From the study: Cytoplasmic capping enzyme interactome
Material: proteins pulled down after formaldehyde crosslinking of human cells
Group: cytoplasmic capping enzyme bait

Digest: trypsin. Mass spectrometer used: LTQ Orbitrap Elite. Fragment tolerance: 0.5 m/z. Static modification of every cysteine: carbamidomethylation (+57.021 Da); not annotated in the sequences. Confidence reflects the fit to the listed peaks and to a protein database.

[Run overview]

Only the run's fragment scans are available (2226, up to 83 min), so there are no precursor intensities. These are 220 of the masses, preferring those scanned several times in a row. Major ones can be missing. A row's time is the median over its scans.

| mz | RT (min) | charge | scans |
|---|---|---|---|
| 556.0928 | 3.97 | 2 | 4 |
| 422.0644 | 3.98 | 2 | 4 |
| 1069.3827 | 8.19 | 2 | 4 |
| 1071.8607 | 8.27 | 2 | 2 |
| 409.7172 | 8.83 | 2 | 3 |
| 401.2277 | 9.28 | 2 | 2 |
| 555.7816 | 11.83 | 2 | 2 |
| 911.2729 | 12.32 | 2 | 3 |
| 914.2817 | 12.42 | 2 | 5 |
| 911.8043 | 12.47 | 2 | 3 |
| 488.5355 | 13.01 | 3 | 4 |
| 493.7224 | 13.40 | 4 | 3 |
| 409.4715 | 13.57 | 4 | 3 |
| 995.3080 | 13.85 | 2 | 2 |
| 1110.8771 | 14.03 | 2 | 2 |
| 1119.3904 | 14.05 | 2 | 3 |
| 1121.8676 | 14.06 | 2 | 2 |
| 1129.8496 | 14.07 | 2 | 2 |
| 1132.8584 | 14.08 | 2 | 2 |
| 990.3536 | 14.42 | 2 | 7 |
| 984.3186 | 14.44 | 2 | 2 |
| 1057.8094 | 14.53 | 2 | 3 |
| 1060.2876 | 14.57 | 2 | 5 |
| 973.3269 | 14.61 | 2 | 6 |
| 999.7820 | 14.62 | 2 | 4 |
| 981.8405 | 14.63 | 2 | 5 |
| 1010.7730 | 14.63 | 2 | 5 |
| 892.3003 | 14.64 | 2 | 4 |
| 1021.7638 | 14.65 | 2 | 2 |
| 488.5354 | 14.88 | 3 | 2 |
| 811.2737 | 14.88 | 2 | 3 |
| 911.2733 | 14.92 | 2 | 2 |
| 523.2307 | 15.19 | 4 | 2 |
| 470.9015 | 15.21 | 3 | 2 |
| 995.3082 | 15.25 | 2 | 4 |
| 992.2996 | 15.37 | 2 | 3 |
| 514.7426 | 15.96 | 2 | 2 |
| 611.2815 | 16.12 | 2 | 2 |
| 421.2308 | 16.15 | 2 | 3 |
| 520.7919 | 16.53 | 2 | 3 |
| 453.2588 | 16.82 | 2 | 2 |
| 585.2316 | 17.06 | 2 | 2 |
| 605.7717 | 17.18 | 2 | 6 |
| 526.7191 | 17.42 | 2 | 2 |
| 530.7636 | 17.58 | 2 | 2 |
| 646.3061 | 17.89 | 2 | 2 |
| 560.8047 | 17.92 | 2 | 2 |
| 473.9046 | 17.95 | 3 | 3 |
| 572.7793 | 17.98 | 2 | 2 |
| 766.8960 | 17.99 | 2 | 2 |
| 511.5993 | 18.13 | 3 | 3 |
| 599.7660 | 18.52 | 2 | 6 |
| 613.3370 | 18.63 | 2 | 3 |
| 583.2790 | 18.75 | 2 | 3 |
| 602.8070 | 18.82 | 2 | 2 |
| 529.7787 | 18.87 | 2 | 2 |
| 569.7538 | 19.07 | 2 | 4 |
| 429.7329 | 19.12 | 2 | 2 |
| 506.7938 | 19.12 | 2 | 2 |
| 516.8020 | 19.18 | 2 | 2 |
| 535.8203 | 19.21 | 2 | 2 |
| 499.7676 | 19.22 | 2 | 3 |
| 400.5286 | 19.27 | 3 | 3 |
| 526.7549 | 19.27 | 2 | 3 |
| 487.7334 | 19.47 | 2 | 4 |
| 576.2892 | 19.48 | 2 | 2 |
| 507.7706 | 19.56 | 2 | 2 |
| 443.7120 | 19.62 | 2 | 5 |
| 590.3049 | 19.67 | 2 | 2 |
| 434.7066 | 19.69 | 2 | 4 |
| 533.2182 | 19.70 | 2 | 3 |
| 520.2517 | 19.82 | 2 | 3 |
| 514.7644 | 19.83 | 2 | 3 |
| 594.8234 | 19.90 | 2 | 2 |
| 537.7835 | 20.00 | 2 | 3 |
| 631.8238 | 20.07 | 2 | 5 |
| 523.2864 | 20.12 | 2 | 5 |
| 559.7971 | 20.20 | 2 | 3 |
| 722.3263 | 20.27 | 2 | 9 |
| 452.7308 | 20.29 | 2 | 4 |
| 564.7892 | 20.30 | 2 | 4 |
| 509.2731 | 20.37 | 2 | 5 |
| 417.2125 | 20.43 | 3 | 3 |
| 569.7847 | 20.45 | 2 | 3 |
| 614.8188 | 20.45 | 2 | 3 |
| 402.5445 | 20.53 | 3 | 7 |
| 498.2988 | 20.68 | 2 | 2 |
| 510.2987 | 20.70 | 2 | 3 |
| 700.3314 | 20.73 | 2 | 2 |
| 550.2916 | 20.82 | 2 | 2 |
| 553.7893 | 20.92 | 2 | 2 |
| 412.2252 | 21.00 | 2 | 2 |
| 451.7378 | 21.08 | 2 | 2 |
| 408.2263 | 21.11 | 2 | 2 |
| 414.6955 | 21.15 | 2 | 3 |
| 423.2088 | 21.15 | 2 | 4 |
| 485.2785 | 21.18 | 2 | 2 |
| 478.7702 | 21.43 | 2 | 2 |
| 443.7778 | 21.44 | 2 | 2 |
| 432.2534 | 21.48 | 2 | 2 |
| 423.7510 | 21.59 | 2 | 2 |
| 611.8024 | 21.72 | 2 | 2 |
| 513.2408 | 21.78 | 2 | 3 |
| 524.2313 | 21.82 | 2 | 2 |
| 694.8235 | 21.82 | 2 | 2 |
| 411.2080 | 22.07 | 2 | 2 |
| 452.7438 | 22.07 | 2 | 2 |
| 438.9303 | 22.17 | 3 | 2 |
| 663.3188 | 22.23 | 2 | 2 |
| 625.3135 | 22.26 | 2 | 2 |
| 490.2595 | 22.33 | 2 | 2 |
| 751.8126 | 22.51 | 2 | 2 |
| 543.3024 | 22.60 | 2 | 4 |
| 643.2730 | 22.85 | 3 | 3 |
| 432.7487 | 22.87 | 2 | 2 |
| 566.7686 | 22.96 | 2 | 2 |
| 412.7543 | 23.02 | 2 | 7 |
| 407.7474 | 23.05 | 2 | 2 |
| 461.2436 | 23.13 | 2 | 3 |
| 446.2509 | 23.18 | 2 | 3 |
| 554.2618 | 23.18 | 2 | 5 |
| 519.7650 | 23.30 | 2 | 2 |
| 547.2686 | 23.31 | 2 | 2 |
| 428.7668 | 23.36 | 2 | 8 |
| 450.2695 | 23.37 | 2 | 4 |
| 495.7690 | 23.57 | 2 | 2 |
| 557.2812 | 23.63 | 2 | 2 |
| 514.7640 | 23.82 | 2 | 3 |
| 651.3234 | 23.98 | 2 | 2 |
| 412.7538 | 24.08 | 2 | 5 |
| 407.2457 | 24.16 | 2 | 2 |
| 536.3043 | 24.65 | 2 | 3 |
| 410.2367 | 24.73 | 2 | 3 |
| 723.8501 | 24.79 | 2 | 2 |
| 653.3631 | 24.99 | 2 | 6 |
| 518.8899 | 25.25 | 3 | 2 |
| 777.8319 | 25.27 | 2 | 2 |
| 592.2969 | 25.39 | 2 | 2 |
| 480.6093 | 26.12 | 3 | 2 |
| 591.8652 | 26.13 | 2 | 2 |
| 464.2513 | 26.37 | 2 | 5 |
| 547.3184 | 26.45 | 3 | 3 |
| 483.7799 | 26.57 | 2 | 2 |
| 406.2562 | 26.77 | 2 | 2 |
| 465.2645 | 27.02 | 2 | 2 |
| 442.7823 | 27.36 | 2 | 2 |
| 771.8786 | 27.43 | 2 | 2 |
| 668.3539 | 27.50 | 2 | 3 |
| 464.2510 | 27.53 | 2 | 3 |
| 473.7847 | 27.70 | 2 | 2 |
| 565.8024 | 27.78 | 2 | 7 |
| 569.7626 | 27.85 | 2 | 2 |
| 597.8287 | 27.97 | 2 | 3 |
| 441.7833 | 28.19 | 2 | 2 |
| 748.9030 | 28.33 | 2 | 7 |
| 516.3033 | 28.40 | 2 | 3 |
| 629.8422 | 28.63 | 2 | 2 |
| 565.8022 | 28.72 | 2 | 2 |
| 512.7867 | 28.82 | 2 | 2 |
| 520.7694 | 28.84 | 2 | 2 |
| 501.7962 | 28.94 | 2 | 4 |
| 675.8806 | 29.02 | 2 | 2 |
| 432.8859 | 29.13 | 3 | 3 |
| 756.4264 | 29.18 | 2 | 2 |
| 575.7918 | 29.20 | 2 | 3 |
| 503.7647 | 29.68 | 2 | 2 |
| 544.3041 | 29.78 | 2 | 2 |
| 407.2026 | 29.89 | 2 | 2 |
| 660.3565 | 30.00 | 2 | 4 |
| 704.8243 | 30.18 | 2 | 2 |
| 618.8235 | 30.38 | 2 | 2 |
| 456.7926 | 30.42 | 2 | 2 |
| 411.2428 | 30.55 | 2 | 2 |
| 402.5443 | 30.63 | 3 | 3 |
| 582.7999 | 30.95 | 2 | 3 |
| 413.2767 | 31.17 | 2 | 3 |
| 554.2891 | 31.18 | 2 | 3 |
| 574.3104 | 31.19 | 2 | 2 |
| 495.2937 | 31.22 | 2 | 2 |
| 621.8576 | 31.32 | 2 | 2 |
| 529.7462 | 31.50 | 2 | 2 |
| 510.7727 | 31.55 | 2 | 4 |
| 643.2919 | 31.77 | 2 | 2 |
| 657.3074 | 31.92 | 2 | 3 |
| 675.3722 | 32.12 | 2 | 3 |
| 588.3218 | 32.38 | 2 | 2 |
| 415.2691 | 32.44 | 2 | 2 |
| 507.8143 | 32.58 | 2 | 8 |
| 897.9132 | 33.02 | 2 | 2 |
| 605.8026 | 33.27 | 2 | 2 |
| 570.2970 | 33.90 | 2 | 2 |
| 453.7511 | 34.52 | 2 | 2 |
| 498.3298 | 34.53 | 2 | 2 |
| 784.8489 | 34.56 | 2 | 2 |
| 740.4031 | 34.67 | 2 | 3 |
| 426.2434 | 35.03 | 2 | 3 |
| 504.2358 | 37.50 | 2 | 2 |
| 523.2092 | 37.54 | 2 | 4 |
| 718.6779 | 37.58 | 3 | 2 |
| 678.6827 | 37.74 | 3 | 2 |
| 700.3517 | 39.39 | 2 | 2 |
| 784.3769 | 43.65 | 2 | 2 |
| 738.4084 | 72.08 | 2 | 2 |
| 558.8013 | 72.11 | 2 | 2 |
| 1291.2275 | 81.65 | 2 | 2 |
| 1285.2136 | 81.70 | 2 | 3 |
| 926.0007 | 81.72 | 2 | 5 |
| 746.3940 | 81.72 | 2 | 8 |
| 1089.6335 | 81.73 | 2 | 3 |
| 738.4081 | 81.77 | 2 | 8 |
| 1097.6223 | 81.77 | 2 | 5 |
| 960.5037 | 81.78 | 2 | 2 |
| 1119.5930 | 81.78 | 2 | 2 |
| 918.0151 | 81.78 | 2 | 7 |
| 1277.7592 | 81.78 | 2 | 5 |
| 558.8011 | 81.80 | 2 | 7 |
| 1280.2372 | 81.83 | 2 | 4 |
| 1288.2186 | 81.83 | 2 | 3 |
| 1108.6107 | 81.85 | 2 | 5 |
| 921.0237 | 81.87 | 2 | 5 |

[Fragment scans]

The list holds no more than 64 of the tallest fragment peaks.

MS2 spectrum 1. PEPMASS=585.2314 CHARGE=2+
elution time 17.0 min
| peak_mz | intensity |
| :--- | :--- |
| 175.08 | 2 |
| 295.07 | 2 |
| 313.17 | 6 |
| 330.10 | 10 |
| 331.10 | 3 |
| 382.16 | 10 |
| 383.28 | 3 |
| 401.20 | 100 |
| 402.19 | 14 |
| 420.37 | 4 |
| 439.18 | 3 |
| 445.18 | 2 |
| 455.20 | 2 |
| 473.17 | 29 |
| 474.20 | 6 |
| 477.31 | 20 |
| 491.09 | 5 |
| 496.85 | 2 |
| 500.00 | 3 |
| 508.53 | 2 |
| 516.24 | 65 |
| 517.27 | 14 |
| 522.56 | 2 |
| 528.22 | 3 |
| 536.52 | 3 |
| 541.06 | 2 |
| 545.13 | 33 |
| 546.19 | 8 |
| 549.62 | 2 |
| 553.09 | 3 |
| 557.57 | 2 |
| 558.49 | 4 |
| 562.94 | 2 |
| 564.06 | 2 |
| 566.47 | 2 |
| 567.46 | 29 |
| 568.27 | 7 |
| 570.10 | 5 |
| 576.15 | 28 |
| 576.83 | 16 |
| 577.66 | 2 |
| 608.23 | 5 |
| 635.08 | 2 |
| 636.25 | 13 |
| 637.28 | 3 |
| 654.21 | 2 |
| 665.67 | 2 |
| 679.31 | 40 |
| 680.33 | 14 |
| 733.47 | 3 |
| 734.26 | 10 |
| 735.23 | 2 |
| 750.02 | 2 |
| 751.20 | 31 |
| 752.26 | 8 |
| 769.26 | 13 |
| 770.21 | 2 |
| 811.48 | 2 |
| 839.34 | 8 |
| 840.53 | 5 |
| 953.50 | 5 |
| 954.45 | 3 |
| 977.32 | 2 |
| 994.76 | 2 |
Labelled peaks: 175.08 y1 | 313.17 b3-H2O | 401.20 y3 | 402.19 y3 13C | 420.37 y6++ | 473.17 b4-H2O | 477.31 y7++ | 491.09 b4 | 516.24 y4 | 517.27 y4 13C | 576.15 precursor-H2O++ | 636.25 b5-H2O | 654.21 b5 | 679.31 y5 | 680.33 y5 13C | 751.20 b6-H2O | 769.26 b6 | 770.21 b6 13C | 839.34 y6 | 840.53 y6 13C | 953.50 y7 | 954.45 y7 13C | 977.32 b8-H2O
Call: ESNCYDPER, confident
From: Clathrin heavy chain 1 (CLTC, Q00610)

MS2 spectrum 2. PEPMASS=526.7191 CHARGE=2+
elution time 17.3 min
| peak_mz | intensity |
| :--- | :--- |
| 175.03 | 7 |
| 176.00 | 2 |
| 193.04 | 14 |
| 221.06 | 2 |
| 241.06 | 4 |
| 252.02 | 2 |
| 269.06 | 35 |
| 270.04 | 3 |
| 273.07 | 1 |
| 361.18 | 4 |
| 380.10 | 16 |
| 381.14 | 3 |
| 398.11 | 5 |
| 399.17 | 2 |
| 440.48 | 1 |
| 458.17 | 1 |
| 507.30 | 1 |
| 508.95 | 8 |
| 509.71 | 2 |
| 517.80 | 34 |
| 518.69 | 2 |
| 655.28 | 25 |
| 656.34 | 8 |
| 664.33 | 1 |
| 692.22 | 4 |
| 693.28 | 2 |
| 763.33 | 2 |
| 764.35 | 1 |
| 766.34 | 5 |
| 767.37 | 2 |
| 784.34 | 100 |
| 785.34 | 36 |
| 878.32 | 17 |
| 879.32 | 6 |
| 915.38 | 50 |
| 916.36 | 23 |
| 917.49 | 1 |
Labelled peaks: 175.03 y1 | 241.06 a2 | 269.06 b2 | 361.18 y3 | 380.10 b3-H2O | 398.11 b3 | 399.17 b3 13C | 517.80 precursor-H2O++ | 655.28 y5 | 656.34 y5 13C | 692.22 b5 | 693.28 b5 13C | 763.33 b6 | 764.35 b6 13C | 766.34 y6-H2O | 784.34 y6 | 785.34 y6 13C | 878.32 b7 | 879.32 b7 13C | 915.38 y7 | 916.36 y7 13C
Call: HMEMYADR, confident
From: Acetyl-CoA carboxylase 1 (ACACA, Q13085)

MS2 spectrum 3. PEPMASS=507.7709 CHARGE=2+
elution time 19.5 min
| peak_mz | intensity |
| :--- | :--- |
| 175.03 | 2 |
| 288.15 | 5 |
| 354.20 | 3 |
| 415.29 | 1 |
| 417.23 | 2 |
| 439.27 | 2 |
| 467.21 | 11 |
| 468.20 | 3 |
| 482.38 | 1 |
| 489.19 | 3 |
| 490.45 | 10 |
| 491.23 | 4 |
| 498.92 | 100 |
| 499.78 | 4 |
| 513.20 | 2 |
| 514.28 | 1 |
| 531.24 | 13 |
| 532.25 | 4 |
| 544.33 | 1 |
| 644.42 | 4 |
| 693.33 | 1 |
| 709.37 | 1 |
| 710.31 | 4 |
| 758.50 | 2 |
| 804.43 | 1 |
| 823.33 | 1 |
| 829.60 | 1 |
Labelled peaks: 175.03 y1 | 288.15 y2 | 354.20 b4-NH3 | 417.23 y3 | 467.21 b5-NH3 | 468.20 b5-NH3 13C | 498.92 precursor-H2O++ | 531.24 y4 | 532.25 y4 13C | 644.42 y5 | 710.31 b7-NH3 | 758.50 y6
Call: QGANINEIR, confident
From: Poly(rC)-binding protein 1 (PCBP1, Q15365)

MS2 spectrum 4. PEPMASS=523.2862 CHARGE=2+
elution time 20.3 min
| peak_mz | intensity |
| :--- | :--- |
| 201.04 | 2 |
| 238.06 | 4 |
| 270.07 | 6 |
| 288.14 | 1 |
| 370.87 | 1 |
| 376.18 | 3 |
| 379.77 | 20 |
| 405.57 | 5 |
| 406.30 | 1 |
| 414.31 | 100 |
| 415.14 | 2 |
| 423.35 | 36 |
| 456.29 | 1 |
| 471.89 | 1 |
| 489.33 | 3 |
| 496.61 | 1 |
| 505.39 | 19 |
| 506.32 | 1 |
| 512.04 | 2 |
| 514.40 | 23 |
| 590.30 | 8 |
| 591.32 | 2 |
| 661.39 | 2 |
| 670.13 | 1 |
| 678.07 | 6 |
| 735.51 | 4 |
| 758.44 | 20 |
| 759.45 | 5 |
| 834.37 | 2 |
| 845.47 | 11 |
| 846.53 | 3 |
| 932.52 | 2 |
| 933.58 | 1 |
Labelled peaks: 270.07 b3-H2O | 288.14 b3 | 376.18 y3 | 379.77 y7++ | 414.31 y8-H2O++ | 423.35 y8++ | 456.29 b5 | 489.33 y4 | 514.40 precursor-H2O++ | 590.30 y5 | 591.32 y5 13C | 758.44 y7 | 759.45 y7 13C | 845.47 y8 | 846.53 y8 13C
Call: LSSPATLNSR, confident
From: Trypsin (P00761, Sus scrofa), a common contaminant

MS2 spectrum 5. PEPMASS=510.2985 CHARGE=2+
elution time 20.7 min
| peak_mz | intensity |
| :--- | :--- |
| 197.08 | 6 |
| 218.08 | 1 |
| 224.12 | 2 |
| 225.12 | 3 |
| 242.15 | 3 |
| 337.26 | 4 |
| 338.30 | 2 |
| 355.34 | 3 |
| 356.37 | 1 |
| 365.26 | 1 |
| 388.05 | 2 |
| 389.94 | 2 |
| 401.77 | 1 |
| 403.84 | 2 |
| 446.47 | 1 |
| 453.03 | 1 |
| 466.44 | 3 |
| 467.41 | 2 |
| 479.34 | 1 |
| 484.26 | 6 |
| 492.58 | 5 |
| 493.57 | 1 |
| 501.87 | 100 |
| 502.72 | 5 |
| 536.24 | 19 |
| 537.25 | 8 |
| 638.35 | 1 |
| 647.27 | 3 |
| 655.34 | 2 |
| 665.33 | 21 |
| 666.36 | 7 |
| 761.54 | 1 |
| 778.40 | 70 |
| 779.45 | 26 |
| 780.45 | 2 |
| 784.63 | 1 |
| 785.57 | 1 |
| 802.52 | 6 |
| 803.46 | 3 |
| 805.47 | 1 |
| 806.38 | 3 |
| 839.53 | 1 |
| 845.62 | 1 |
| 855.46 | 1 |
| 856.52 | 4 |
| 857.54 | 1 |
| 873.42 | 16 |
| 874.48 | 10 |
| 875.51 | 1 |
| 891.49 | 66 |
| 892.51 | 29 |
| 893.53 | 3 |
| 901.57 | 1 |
Labelled peaks: 224.12 b2-H2O | 225.12 b2-NH3 | 242.15 b2 | 337.26 b3-H2O | 355.34 b3 | 356.37 b3 13C | 466.44 b4-H2O | 484.26 b4 | 536.24 y5 | 537.25 y5 13C | 647.27 y6-H2O | 655.34 b6 | 665.33 y6 | 666.36 y6 13C | 778.40 y7 | 779.45 y7 13C | 802.52 b7 | 803.46 b7 13C | 856.52 b8-NH3 | 857.54 b8-NH3 13C | 873.42 b8 | 891.49 y8 | 892.51 y8 13C
Call: KLLEGNFAK, confident
From: mRNA-capping enzyme (RNGTT, O60942)

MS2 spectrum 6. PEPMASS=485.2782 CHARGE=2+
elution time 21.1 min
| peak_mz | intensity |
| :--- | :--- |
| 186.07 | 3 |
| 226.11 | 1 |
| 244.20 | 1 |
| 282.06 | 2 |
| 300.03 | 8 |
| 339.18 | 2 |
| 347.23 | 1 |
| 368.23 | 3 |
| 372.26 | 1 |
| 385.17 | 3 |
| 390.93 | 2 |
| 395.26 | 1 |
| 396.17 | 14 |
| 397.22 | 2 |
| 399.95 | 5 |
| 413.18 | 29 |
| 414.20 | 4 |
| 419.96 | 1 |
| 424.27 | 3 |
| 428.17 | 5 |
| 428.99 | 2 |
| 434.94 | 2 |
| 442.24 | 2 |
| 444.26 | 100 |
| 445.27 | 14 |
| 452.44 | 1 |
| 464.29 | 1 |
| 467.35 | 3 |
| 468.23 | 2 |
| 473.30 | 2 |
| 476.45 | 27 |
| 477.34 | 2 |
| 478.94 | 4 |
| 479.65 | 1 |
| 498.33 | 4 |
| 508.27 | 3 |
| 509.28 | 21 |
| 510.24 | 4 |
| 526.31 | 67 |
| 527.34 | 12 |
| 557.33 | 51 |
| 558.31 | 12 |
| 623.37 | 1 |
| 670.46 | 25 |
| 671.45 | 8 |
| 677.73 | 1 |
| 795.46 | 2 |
Labelled peaks: 300.03 b4 | 347.23 y3 | 385.17 a5 | 396.17 b5-NH3 | 397.22 b5-NH3 13C | 399.95 y7++ | 413.18 b5 | 414.20 b5 13C | 428.17 y8++ | 444.26 y4 | 445.27 y4 13C | 476.45 precursor-H2O++ | 498.33 a6 | 508.27 b6-H2O | 509.28 b6-NH3 | 510.24 b6-NH3 13C | 526.31 b6 | 527.34 b6 13C | 557.33 y5 | 558.31 y5 13C | 623.37 b7 | 670.46 y6 | 671.45 y6 13C | 795.46 b9
Call: GGGQIIPTAR, confident
From: Elongation factor 2 (EEF2, P13639) (or a close relative)

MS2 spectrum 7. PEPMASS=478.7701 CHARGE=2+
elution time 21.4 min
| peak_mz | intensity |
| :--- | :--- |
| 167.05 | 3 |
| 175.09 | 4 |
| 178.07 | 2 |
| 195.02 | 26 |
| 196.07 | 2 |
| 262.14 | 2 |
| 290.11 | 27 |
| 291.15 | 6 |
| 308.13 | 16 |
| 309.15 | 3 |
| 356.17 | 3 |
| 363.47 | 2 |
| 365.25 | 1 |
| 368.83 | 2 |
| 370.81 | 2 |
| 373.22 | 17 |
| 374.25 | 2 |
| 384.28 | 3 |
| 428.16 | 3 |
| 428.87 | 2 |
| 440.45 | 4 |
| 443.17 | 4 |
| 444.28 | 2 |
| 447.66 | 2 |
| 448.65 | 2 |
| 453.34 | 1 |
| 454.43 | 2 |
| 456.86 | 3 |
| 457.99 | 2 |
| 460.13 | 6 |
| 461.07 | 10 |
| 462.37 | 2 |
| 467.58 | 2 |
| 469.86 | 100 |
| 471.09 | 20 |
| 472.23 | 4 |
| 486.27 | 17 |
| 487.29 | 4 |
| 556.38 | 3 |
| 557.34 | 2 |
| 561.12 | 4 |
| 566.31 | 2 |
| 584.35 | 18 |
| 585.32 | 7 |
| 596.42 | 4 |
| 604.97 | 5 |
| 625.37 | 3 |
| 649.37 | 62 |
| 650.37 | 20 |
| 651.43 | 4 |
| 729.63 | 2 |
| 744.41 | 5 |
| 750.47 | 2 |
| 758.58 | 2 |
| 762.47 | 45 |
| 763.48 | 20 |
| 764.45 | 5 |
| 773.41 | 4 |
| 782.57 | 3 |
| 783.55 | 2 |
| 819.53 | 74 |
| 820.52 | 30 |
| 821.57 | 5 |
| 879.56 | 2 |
Labelled peaks: 167.05 a2 | 175.09 y1 | 195.02 b2 | 290.11 b3-H2O | 308.13 b3 | 356.17 y3-NH3 | 373.22 y3 | 374.25 y3 13C | 469.86 precursor-H2O++ | 486.27 y4 | 487.29 y4 13C | 556.38 a5 | 584.35 b5 | 585.32 b5 13C | 649.37 y5 | 650.37 y5 13C | 744.41 y6-H2O | 762.47 y6 | 763.48 y6 13C | 819.53 y7 | 820.52 y7 13C
Call: HGLYLPTR, confident
From: Fatty acid synthase (FASN, P49327)

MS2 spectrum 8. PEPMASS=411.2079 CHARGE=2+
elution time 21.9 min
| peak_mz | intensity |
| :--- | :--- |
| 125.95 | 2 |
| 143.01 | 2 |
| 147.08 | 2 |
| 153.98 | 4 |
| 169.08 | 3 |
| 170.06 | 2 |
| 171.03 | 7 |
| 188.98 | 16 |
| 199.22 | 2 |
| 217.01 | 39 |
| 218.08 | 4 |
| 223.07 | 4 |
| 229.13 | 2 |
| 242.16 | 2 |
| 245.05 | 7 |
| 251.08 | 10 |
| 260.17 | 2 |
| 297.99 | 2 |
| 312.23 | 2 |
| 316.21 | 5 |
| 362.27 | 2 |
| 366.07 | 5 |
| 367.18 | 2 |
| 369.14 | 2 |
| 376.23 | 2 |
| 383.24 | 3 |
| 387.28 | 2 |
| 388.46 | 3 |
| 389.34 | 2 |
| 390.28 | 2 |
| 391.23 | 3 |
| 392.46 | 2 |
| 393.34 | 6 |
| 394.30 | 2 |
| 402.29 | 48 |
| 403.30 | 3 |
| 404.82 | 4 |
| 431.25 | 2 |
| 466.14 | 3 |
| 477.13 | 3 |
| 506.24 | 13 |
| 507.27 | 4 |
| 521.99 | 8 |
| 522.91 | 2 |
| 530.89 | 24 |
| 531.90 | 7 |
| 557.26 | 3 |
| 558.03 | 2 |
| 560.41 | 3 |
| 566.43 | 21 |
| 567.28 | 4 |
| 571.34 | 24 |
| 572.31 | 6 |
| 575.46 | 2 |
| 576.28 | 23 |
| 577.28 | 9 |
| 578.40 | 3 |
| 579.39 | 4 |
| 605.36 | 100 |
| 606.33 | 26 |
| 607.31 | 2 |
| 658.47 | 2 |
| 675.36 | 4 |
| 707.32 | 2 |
Labelled peaks: 147.08 y1 | 188.98 a2 | 217.01 b2 | 297.99 b3-H2O | 316.21 b3 | 391.23 y3 | 402.29 precursor-H2O++ | 506.24 y4 | 507.27 y4 13C | 605.36 y5 | 606.33 y5 13C | 675.36 b6
Call: SEVDMLK, confident
From: Annexin A2 (ANXA2, P07355) (or a close relative)

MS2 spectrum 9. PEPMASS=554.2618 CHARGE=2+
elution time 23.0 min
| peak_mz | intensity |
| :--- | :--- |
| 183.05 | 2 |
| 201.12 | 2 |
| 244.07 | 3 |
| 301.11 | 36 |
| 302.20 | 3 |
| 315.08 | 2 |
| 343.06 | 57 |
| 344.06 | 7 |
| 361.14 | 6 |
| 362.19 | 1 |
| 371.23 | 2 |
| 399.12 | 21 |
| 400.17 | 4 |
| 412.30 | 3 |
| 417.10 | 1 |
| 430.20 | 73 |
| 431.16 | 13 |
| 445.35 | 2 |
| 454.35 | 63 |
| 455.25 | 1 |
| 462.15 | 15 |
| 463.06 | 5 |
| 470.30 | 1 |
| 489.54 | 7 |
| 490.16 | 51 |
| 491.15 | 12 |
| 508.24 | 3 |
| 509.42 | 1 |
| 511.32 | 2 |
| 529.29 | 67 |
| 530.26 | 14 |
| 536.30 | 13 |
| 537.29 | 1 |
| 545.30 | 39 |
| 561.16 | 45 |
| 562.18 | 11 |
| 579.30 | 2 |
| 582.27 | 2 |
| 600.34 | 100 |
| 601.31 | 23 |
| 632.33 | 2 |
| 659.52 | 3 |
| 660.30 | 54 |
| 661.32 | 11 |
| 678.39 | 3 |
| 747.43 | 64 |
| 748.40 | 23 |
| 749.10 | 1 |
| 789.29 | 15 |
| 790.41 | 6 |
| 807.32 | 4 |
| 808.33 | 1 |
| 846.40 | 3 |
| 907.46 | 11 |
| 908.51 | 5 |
Labelled peaks: 183.05 b2-H2O | 201.12 b2 | 244.07 y2 | 301.11 y3 | 343.06 b3-H2O | 361.14 b3 | 362.19 b3 13C | 412.30 y4-H2O | 430.20 y4 | 431.16 y4 13C | 454.35 y8++ | 490.16 b4-H2O | 491.15 b4-H2O 13C | 508.24 b4 | 511.32 y5-H2O | 529.29 y5 | 530.26 y5 13C | 545.30 precursor-H2O++ | 561.16 b5-H2O | 562.18 b5-H2O 13C | 579.30 b5 | 582.27 y6-H2O | 600.34 y6 | 601.31 y6 13C | 660.30 b6-H2O | 661.32 b6-H2O 13C | 678.39 b6 | 747.43 y7 | 748.40 y7 13C | 789.29 b7-H2O | 790.41 b7-H2O 13C | 807.32 b7 | 808.33 b7 13C | 846.40 b8-H2O | 907.46 y8 | 908.51 y8 13C
Call: EACFAVEGPK, confident
From: Albumin (ALB, P02769, Bos taurus), a common contaminant

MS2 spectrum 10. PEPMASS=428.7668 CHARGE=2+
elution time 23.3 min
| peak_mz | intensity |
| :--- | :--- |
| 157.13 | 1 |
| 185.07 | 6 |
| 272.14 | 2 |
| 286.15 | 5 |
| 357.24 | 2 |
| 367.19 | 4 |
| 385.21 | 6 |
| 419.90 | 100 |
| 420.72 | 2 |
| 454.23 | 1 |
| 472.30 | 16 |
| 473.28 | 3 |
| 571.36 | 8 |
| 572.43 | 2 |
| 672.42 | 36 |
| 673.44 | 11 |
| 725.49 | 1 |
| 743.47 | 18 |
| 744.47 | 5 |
Labelled peaks: 157.13 y1-H2O | 272.14 y2 | 286.15 a3 | 419.90 precursor-H2O++ | 472.30 y4 or b5
Call: VTIASLPR, leaning
From: Inositol 1,4,5-triphosphate receptor associated 2 (IRAG2, Q12912), if the peptide is right

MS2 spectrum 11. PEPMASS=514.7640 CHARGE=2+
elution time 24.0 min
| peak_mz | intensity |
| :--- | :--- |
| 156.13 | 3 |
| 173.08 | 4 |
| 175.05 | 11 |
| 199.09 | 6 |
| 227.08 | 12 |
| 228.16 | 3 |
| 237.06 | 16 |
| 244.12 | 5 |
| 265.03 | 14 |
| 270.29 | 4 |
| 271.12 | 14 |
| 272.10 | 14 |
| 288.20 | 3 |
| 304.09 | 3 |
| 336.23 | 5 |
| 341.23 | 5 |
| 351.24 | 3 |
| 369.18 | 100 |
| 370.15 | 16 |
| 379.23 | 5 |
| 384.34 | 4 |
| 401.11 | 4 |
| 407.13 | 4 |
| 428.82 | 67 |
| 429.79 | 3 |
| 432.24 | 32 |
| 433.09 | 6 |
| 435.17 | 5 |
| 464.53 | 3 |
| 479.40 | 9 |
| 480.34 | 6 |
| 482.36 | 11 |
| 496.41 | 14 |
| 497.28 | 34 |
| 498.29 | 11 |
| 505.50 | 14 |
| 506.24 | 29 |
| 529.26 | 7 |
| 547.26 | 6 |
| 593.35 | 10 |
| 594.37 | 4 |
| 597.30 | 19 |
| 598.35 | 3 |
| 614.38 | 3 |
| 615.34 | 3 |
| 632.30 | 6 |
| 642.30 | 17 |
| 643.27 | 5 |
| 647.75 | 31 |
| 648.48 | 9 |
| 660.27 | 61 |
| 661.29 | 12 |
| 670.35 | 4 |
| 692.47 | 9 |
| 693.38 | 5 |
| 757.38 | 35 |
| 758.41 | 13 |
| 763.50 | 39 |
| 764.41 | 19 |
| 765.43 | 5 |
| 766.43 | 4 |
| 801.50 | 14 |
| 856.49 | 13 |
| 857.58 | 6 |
Labelled peaks: 173.08 b2 | 175.05 y1 | 244.12 a3 | 272.10 y2 or b3 | 351.24 y3-H2O | 369.18 y3 | 370.15 y3 13C | 428.82 y7++ | 432.24 b4 | 433.09 b4 13C | 482.36 y4 | 529.26 b5-H2O | 547.26 b5 | 597.30 y5 | 598.35 y5 13C | 632.30 a6 | 642.30 b6-H2O | 643.27 b6-H2O 13C | 660.27 b6 | 661.29 b6 13C | 757.38 y6 | 758.41 y6 13C | 856.49 y7 | 857.58 y7 13C
Call: TAVCDIPPR, confident
From: Tubulin beta-4B chain (TUBB4B, P68371) (or a close relative)

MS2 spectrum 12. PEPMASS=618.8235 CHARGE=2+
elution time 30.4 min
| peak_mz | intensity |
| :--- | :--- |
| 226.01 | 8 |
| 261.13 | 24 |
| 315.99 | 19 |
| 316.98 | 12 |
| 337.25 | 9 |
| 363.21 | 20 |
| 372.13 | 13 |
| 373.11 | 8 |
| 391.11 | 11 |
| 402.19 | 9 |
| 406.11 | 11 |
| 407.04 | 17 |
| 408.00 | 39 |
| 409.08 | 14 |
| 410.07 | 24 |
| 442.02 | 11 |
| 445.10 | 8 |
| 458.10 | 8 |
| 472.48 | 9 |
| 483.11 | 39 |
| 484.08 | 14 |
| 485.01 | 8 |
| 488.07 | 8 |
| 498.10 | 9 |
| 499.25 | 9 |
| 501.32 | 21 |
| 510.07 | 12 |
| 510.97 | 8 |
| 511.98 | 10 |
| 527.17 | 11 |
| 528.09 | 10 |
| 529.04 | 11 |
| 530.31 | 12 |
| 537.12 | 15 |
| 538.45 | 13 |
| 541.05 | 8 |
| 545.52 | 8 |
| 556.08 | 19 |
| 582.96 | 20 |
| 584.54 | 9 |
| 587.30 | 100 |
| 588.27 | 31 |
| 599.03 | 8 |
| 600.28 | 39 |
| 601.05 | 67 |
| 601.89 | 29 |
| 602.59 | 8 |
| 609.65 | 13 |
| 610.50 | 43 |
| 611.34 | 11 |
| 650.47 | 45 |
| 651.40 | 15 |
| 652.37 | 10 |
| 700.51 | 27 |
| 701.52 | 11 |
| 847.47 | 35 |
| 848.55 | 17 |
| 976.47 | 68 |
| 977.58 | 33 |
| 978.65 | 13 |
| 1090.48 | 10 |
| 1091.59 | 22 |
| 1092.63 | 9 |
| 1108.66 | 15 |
Labelled peaks: 261.13 y2 | 587.30 b5 | 588.27 b5 13C | 650.47 y5 | 651.40 y5 13C | 700.51 b6 | 701.52 b6 13C | 847.47 b7 | 848.55 b7 13C | 976.47 b8 | 977.58 b8 13C | 1090.48 b9
Call: RAPFDLFENK, confident
From: Heat shock protein HSP 90-beta (HSP90AB1, P08238) (or a close relative)

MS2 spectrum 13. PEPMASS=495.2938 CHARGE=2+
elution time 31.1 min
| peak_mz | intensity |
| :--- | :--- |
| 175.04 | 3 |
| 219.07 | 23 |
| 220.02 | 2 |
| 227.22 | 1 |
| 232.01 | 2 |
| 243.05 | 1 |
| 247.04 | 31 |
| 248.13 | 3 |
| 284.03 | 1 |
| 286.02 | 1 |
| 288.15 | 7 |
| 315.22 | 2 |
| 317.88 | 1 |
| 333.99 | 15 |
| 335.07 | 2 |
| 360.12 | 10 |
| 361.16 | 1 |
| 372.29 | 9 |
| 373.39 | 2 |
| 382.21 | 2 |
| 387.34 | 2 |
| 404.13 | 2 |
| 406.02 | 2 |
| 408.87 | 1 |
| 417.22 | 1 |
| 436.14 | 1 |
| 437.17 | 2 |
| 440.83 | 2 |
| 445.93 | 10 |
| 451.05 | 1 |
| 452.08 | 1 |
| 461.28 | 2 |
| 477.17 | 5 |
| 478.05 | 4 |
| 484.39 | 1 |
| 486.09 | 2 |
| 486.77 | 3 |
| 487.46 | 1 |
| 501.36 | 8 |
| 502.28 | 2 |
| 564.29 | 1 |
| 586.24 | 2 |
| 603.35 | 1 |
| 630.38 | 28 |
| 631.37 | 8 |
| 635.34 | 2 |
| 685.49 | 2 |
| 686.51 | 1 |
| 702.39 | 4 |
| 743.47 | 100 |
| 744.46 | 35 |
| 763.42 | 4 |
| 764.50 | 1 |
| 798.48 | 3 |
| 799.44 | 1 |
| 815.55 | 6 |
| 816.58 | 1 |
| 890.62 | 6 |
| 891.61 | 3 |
Labelled peaks: 175.04 y1 | 219.07 a2 | 247.04 b2 | 288.15 y2 | 360.12 b3 | 361.16 b3 13C | 372.29 y6++ | 387.34 y3 | 445.93 y7++ | 501.36 y4 | 502.28 y4 13C | 630.38 y5 | 631.37 y5 13C | 685.49 b6-NH3 | 686.51 b6-NH3 13C | 702.39 b6 | 743.47 y6 | 744.46 y6 13C | 798.48 b7-NH3 | 799.44 b7-NH3 13C | 815.55 b7 | 816.58 b7 13C | 890.62 y7 | 891.61 y7 13C
Call: VFLENVIR, confident
From: Histone H4 (H4C1, P62805)

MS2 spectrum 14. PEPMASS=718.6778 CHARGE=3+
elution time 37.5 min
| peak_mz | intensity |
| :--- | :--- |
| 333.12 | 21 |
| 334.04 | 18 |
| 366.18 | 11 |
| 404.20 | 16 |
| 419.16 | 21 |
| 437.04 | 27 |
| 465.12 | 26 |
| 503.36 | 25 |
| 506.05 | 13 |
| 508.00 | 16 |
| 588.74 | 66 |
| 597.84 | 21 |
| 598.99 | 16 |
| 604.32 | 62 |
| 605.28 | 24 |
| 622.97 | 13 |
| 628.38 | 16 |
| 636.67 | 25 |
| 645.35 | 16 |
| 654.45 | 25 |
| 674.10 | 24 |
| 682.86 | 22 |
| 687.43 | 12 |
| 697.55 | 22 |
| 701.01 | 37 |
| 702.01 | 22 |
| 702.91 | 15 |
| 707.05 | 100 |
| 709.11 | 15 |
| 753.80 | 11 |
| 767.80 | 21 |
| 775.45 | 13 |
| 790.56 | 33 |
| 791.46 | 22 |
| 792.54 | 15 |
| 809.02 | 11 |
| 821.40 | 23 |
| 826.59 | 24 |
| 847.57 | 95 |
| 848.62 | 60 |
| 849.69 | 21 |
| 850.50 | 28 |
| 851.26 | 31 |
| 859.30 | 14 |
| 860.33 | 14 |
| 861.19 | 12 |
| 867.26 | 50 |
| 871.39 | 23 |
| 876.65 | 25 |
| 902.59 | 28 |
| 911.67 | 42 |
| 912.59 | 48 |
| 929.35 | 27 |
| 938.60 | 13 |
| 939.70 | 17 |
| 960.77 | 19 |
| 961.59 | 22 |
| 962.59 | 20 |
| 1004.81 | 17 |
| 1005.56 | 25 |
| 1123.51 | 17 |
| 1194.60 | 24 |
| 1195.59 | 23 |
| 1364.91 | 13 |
Labelled peaks: 333.12 y2 | 366.18 b3 | 404.20 y3 | 419.16 b4-H2O | 437.04 b4 | 503.36 y4 | 588.74 b13-H2O++ | 597.84 b13++ | 604.32 y5 | 645.35 b14-H2O++ | 654.45 b14++ | 674.10 b15-H2O++ | 682.86 b15++ | 775.45 y15++ | 790.56 y6 | 791.46 y6 13C | 821.40 b8 | 826.59 b17++ | 847.57 y7 | 848.62 y7 13C | 850.50 y17-H2O++ or a9 | 860.33 b9-H2O | 867.26 b18-H2O++ | 902.59 b19-H2O++ | 911.67 b19++ | 938.60 y19++ | 960.77 y8 | 1004.81 b20++ | 1123.51 b12 | 1194.60 b13
Call: YDSAPATDGSGTALGWTVAWK, confident
From: Streptavidin (P22629, Streptomyces avidinii), a common contaminant

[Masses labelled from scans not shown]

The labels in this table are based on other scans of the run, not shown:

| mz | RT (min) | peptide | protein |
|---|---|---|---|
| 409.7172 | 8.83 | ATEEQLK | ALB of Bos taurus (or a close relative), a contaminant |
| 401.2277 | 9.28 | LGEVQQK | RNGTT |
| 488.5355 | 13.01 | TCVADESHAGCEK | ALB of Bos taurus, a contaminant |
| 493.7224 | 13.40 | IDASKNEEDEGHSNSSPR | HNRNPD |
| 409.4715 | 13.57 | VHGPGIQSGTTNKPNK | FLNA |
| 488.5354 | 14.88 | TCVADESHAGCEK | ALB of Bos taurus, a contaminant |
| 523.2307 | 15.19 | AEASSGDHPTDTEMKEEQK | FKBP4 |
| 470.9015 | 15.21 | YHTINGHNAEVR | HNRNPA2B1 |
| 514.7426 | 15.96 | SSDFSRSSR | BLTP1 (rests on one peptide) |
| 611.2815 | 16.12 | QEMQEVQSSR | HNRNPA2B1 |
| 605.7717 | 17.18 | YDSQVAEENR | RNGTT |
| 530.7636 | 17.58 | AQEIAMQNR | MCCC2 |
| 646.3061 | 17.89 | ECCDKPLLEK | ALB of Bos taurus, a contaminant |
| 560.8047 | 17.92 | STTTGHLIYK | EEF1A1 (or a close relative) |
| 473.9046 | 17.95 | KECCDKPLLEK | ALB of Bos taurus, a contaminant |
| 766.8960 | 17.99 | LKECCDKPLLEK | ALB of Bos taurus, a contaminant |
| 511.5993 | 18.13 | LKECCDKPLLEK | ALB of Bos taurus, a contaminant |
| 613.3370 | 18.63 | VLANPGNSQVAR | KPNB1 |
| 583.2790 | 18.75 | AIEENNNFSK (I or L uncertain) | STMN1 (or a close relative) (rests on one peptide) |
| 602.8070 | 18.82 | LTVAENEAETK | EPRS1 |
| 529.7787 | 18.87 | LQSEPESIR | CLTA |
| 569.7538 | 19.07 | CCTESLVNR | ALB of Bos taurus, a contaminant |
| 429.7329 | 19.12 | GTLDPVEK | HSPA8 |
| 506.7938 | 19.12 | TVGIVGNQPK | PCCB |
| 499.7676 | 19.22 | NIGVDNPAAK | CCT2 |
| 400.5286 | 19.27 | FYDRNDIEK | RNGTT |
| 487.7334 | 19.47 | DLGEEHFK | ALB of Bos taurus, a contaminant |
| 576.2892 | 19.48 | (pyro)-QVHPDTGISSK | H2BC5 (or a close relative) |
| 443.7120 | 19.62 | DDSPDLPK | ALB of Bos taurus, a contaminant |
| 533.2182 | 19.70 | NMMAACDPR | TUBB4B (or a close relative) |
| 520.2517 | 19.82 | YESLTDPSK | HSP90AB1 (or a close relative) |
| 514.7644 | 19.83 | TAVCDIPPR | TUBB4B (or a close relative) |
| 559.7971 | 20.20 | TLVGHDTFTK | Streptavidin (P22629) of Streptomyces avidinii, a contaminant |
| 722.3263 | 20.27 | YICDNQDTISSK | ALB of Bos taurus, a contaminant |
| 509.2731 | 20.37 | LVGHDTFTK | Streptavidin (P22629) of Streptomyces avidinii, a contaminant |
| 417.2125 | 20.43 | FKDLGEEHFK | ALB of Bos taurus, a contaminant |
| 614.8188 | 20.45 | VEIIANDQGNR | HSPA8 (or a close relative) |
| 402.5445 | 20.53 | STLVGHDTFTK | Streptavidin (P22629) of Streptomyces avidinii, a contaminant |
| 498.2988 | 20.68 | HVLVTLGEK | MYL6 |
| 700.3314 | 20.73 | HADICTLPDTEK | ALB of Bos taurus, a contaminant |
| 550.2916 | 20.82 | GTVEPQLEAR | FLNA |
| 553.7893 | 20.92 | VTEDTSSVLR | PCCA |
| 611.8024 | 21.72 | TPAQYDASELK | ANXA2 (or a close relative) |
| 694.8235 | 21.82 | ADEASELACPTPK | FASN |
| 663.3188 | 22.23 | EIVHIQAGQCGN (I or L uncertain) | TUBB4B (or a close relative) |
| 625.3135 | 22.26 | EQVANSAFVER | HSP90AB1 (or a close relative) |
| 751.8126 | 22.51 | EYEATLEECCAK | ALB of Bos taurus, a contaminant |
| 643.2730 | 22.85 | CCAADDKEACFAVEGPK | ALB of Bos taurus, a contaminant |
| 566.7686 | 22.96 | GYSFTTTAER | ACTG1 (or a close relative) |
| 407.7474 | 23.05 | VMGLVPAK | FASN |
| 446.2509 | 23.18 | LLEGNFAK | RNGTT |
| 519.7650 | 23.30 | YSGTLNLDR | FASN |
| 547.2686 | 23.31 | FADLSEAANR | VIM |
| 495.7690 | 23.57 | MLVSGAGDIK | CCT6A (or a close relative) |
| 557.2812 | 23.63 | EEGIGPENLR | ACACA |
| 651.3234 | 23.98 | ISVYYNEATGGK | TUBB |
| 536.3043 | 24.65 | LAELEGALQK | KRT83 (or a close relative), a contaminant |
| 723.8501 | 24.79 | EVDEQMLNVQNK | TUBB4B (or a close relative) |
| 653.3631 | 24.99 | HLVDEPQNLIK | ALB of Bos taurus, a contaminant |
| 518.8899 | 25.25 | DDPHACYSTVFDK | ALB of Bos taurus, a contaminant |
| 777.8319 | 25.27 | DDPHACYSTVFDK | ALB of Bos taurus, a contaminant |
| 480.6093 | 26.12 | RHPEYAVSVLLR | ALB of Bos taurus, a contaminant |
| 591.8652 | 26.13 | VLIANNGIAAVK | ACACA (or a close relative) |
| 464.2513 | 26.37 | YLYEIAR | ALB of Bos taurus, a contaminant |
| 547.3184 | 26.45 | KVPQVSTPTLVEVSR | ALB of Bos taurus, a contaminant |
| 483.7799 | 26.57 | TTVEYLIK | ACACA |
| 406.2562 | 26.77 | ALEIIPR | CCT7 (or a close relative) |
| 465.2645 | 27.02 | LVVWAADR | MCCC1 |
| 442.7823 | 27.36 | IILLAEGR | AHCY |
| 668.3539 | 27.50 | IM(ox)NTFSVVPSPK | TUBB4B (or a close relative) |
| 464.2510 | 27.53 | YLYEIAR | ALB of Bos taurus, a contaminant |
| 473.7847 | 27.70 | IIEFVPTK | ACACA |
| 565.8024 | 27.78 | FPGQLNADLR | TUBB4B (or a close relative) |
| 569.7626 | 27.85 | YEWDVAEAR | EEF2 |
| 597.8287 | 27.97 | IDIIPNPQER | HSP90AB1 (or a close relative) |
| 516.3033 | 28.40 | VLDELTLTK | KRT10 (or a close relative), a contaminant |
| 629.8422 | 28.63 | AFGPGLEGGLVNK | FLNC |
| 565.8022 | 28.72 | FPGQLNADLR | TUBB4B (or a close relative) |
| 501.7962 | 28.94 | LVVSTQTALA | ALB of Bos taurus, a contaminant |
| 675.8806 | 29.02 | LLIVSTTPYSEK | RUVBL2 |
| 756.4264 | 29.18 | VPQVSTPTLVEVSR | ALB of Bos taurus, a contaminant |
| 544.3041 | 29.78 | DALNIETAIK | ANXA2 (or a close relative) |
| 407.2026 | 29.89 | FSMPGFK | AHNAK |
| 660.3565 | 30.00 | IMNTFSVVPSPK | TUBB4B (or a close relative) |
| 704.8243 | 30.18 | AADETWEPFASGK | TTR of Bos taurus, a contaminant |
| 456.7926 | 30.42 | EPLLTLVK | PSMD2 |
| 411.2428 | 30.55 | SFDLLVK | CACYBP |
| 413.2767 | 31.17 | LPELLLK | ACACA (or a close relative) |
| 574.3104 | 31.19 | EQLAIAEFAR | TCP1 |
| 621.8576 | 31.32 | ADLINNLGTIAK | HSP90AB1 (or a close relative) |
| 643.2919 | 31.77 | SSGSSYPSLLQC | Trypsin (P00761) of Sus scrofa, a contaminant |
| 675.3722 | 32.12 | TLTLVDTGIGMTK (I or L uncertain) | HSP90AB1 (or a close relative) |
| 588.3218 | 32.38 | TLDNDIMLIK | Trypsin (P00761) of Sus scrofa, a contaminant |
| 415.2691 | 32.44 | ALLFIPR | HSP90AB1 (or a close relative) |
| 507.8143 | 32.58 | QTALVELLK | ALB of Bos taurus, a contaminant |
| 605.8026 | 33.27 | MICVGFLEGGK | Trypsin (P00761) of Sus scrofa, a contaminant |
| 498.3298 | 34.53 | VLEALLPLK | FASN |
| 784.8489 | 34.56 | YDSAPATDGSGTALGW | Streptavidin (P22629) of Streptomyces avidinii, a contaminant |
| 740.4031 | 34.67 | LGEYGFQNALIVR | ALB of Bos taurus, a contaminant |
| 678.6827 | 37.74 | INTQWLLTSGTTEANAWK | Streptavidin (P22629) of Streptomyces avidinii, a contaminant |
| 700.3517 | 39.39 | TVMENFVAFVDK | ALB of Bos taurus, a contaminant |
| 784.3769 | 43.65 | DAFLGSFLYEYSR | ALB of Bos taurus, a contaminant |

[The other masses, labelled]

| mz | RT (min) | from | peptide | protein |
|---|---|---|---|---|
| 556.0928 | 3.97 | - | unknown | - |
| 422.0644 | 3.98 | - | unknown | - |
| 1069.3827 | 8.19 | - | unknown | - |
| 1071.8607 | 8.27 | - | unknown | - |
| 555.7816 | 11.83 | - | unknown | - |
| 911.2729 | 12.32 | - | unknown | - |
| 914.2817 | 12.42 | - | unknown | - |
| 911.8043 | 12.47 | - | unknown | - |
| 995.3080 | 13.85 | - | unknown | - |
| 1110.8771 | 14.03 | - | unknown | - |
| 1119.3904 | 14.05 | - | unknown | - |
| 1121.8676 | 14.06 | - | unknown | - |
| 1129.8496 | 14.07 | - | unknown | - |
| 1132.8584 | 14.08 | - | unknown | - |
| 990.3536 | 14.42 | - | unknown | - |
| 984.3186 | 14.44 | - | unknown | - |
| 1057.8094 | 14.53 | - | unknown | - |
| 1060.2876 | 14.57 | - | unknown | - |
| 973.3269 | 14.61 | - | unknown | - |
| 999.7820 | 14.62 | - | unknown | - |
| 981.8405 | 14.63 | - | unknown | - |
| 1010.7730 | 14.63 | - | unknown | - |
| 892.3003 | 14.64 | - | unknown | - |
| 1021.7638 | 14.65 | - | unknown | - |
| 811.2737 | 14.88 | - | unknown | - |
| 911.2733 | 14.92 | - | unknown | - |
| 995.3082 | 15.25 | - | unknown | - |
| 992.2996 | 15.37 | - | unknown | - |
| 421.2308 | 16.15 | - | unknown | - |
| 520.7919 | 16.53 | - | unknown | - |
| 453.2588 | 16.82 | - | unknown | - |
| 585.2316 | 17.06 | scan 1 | ESNCYDPER | CLTC |
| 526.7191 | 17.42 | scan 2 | HMEMYADR | ACACA |
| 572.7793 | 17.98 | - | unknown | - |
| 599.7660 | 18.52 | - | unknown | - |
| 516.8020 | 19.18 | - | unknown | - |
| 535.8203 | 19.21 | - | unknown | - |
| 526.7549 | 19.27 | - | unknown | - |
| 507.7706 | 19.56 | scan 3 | QGANINEIR | PCBP1 |
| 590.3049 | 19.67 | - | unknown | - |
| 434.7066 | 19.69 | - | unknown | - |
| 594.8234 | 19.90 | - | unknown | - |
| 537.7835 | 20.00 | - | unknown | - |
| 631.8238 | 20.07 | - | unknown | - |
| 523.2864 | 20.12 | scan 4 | LSSPATLNSR | Trypsin (P00761) of Sus scrofa, a contaminant |
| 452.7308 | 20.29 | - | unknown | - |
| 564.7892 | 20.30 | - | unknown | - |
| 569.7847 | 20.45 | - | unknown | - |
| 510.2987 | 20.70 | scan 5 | KLLEGNFAK | RNGTT |
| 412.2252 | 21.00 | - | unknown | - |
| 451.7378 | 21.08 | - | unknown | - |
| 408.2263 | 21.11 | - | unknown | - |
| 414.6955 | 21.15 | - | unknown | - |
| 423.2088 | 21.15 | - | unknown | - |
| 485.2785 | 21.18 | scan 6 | GGGQIIPTAR | EEF2 (or a close relative) |
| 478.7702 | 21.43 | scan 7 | HGLYLPTR | FASN |
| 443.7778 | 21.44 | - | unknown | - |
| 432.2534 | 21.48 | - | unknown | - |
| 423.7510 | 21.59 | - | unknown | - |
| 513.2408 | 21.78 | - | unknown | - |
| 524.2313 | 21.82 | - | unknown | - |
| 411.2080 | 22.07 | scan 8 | SEVDMLK | ANXA2 (or a close relative) |
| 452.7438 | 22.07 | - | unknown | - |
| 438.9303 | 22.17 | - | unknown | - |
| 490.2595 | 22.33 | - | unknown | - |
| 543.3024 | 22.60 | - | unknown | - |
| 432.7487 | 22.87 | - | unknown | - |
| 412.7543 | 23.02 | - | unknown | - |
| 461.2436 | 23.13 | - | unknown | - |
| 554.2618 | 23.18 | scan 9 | EACFAVEGPK | ALB of Bos taurus, a contaminant |
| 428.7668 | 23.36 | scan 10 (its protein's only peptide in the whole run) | VTIASLPR (uncertain) | IRAG2, if the peptide is right (rests on one peptide) |
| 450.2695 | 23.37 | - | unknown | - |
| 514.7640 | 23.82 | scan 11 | TAVCDIPPR | TUBB4B (or a close relative) |
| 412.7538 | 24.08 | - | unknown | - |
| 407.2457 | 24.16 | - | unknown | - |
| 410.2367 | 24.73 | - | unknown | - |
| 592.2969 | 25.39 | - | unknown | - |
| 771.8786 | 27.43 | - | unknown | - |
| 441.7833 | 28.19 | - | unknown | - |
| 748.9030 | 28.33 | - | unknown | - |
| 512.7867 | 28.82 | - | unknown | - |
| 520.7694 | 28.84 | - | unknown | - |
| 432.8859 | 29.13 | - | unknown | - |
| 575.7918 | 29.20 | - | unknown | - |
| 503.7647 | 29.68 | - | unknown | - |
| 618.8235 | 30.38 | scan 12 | RAPFDLFENK | HSP90AB1 (or a close relative) |
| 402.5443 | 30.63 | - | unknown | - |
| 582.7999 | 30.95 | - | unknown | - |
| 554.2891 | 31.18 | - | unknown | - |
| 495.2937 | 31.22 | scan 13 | VFLENVIR | H4C1 |
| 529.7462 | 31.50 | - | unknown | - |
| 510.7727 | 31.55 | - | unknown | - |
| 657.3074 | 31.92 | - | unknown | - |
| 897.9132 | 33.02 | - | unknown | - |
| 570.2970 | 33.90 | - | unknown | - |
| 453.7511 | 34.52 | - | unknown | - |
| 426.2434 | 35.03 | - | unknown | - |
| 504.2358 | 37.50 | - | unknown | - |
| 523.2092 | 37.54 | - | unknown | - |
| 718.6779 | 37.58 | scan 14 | YDSAPATDGSGTALGWTVAWK | Streptavidin (P22629) of Streptomyces avidinii, a contaminant |
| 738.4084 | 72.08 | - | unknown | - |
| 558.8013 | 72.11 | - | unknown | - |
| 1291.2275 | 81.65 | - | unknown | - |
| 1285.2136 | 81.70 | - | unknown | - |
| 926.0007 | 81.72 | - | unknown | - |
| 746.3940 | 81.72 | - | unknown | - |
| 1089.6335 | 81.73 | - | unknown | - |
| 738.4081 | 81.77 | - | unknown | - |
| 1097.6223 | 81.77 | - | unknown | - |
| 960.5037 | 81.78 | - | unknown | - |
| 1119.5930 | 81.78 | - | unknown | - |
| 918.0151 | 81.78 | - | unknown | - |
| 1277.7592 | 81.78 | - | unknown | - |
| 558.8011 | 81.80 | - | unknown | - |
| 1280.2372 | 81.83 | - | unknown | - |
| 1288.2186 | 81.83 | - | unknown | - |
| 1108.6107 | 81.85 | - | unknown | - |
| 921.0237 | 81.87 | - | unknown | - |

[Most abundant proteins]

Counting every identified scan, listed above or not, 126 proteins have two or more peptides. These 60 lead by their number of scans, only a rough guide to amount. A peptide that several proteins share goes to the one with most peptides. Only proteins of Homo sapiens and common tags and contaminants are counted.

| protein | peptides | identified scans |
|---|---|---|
| Albumin (ALB, P02769, Bos taurus), a common contaminant | 49 | 167 |
| Trypsin (P00761, Sus scrofa), a common contaminant | 10 | 149 |
| Streptavidin (P22629, Streptomyces avidinii), a common contaminant | 16 | 90 |
| Acetyl-CoA carboxylase 1 (ACACA, Q13085) | 38 | 49 |
| Tubulin beta-4B chain (TUBB4B, P68371) | 15 | 44 |
| mRNA-capping enzyme (RNGTT, O60942) | 15 | 35 |
| Fatty acid synthase (FASN, P49327) | 26 | 32 |
| Heat shock protein HSP 90-beta (HSP90AB1, P08238) | 17 | 30 |
| Filamin-A (FLNA, P21333) | 20 | 23 |
| Elongation factor 2 (EEF2, P13639) | 14 | 18 |
| Clathrin heavy chain 1 (CLTC, Q00610) | 14 | 18 |
| Vimentin (VIM, P08670) | 15 | 17 |
| T-complex protein 1 subunit theta (CCT8, P50990) | 15 | 16 |
| Heat shock cognate 71 kDa protein (HSPA8, P11142) | 10 | 14 |
| Keratin, type II cytoskeletal 8 (KRT8, P05787) | 12 | 13 |
| Methylcrotonoyl-CoA carboxylase subunit alpha, mitochondrial (MCCC1, Q96RQ3) | 11 | 13 |
| Actin, cytoplasmic 2 (ACTG1, P63261) (or a close relative) | 9 | 12 |
| Tubulin alpha-1A chain (TUBA1A, Q71U36) (or a close relative) | 8 | 12 |
| T-complex protein 1 subunit beta (CCT2, P78371) | 8 | 11 |
| Neuroblast differentiation-associated protein AHNAK (AHNAK, Q09666) | 9 | 10 |
| Elongation factor 1-alpha 1 (EEF1A1, P68104) (or a close relative) | 8 | 10 |
| Annexin A2 (ANXA2, P07355) | 7 | 10 |
| Histone H4 (H4C1, P62805) | 4 | 9 |
| Filamin-C (FLNC, Q14315) | 8 | 8 |
| Eukaryotic translation initiation factor 2 subunit 1 (EIF2S1, P05198) | 7 | 8 |
| 60 kDa heat shock protein, mitochondrial (HSPD1, P10809) | 7 | 8 |
| T-complex protein 1 subunit eta (CCT7, Q99832) | 7 | 8 |
| T-complex protein 1 subunit delta (CCT4, P50991) | 7 | 8 |
| C-1-tetrahydrofolate synthase, cytoplasmic (MTHFD1, P11586) | 7 | 7 |
| Pyruvate carboxylase, mitochondrial (PC, P11498) | 7 | 7 |
| T-complex protein 1 subunit epsilon (CCT5, P48643) | 6 | 7 |
| Propionyl-CoA carboxylase beta chain, mitochondrial (PCCB, P05166) | 6 | 7 |
| Histone H1.4 (H1-4, P10412) | 5 | 7 |
| 26S proteasome non-ATPase regulatory subunit 2 (PSMD2, Q13200) | 5 | 7 |
| Small ribosomal subunit protein uS13 (RPS18, P62269) | 4 | 7 |
| Importin subunit beta-1 (KPNB1, Q14974) | 4 | 7 |
| Transthyretin (TTR, O46375, Bos taurus), a common contaminant | 4 | 7 |
| Peroxiredoxin-1 (PRDX1, Q06830) | 6 | 6 |
| Heat shock protein HSP 90-alpha (HSP90AA1, P07900) | 5 | 6 |
| Peptidyl-prolyl cis-trans isomerase FKBP4 (FKBP4, Q02790) | 5 | 6 |
| Myosin-9 (MYH9, P35579) | 5 | 6 |
| Propionyl-CoA carboxylase alpha chain, mitochondrial (PCCA, P05165) | 5 | 6 |
| Exportin-2 (CSE1L, P55060) | 5 | 6 |
| Histone H2B type 1-D (H2BC5, P58876) (or a close relative) | 4 | 6 |
| Histone H3.3 (H3-3A, P84243) (or a close relative) | 3 | 6 |
| Histone H2A.Z (H2AZ1, P0C0S5) (or a close relative) | 3 | 6 |
| Stress-induced-phosphoprotein 1 (STIP1, P31948) | 5 | 5 |
| Talin-1 (TLN1, Q9Y490) | 5 | 5 |
| Fascin (FSCN1, Q16658) | 5 | 5 |
| Heterogeneous nuclear ribonucleoprotein A1 (HNRNPA1, P09651) (or a close relative) | 5 | 5 |
| Keratin, type I cytoskeletal 18 (KRT18, P05783) | 4 | 5 |
| RuvB-like 2 (RUVBL2, Q9Y230) | 4 | 5 |
| T-complex protein 1 subunit alpha (TCP1, P17987) | 3 | 5 |
| T-complex protein 1 subunit gamma (CCT3, P49368) | 4 | 4 |
| WD repeat-containing protein 1 (WDR1, O75083) | 4 | 4 |
| T-complex protein 1 subunit zeta (CCT6A, P40227) | 4 | 4 |
| Methylcrotonoyl-CoA carboxylase beta chain, mitochondrial (MCCC2, Q9HCC0) | 4 | 4 |
| Heat shock 70 kDa protein 1A (HSPA1A, P0DMV8) | 4 | 4 |
| Poly(rC)-binding protein 2 (PCBP2, Q15366) | 4 | 4 |
| Adenosylhomocysteinase (AHCY, P23526) | 4 | 4 |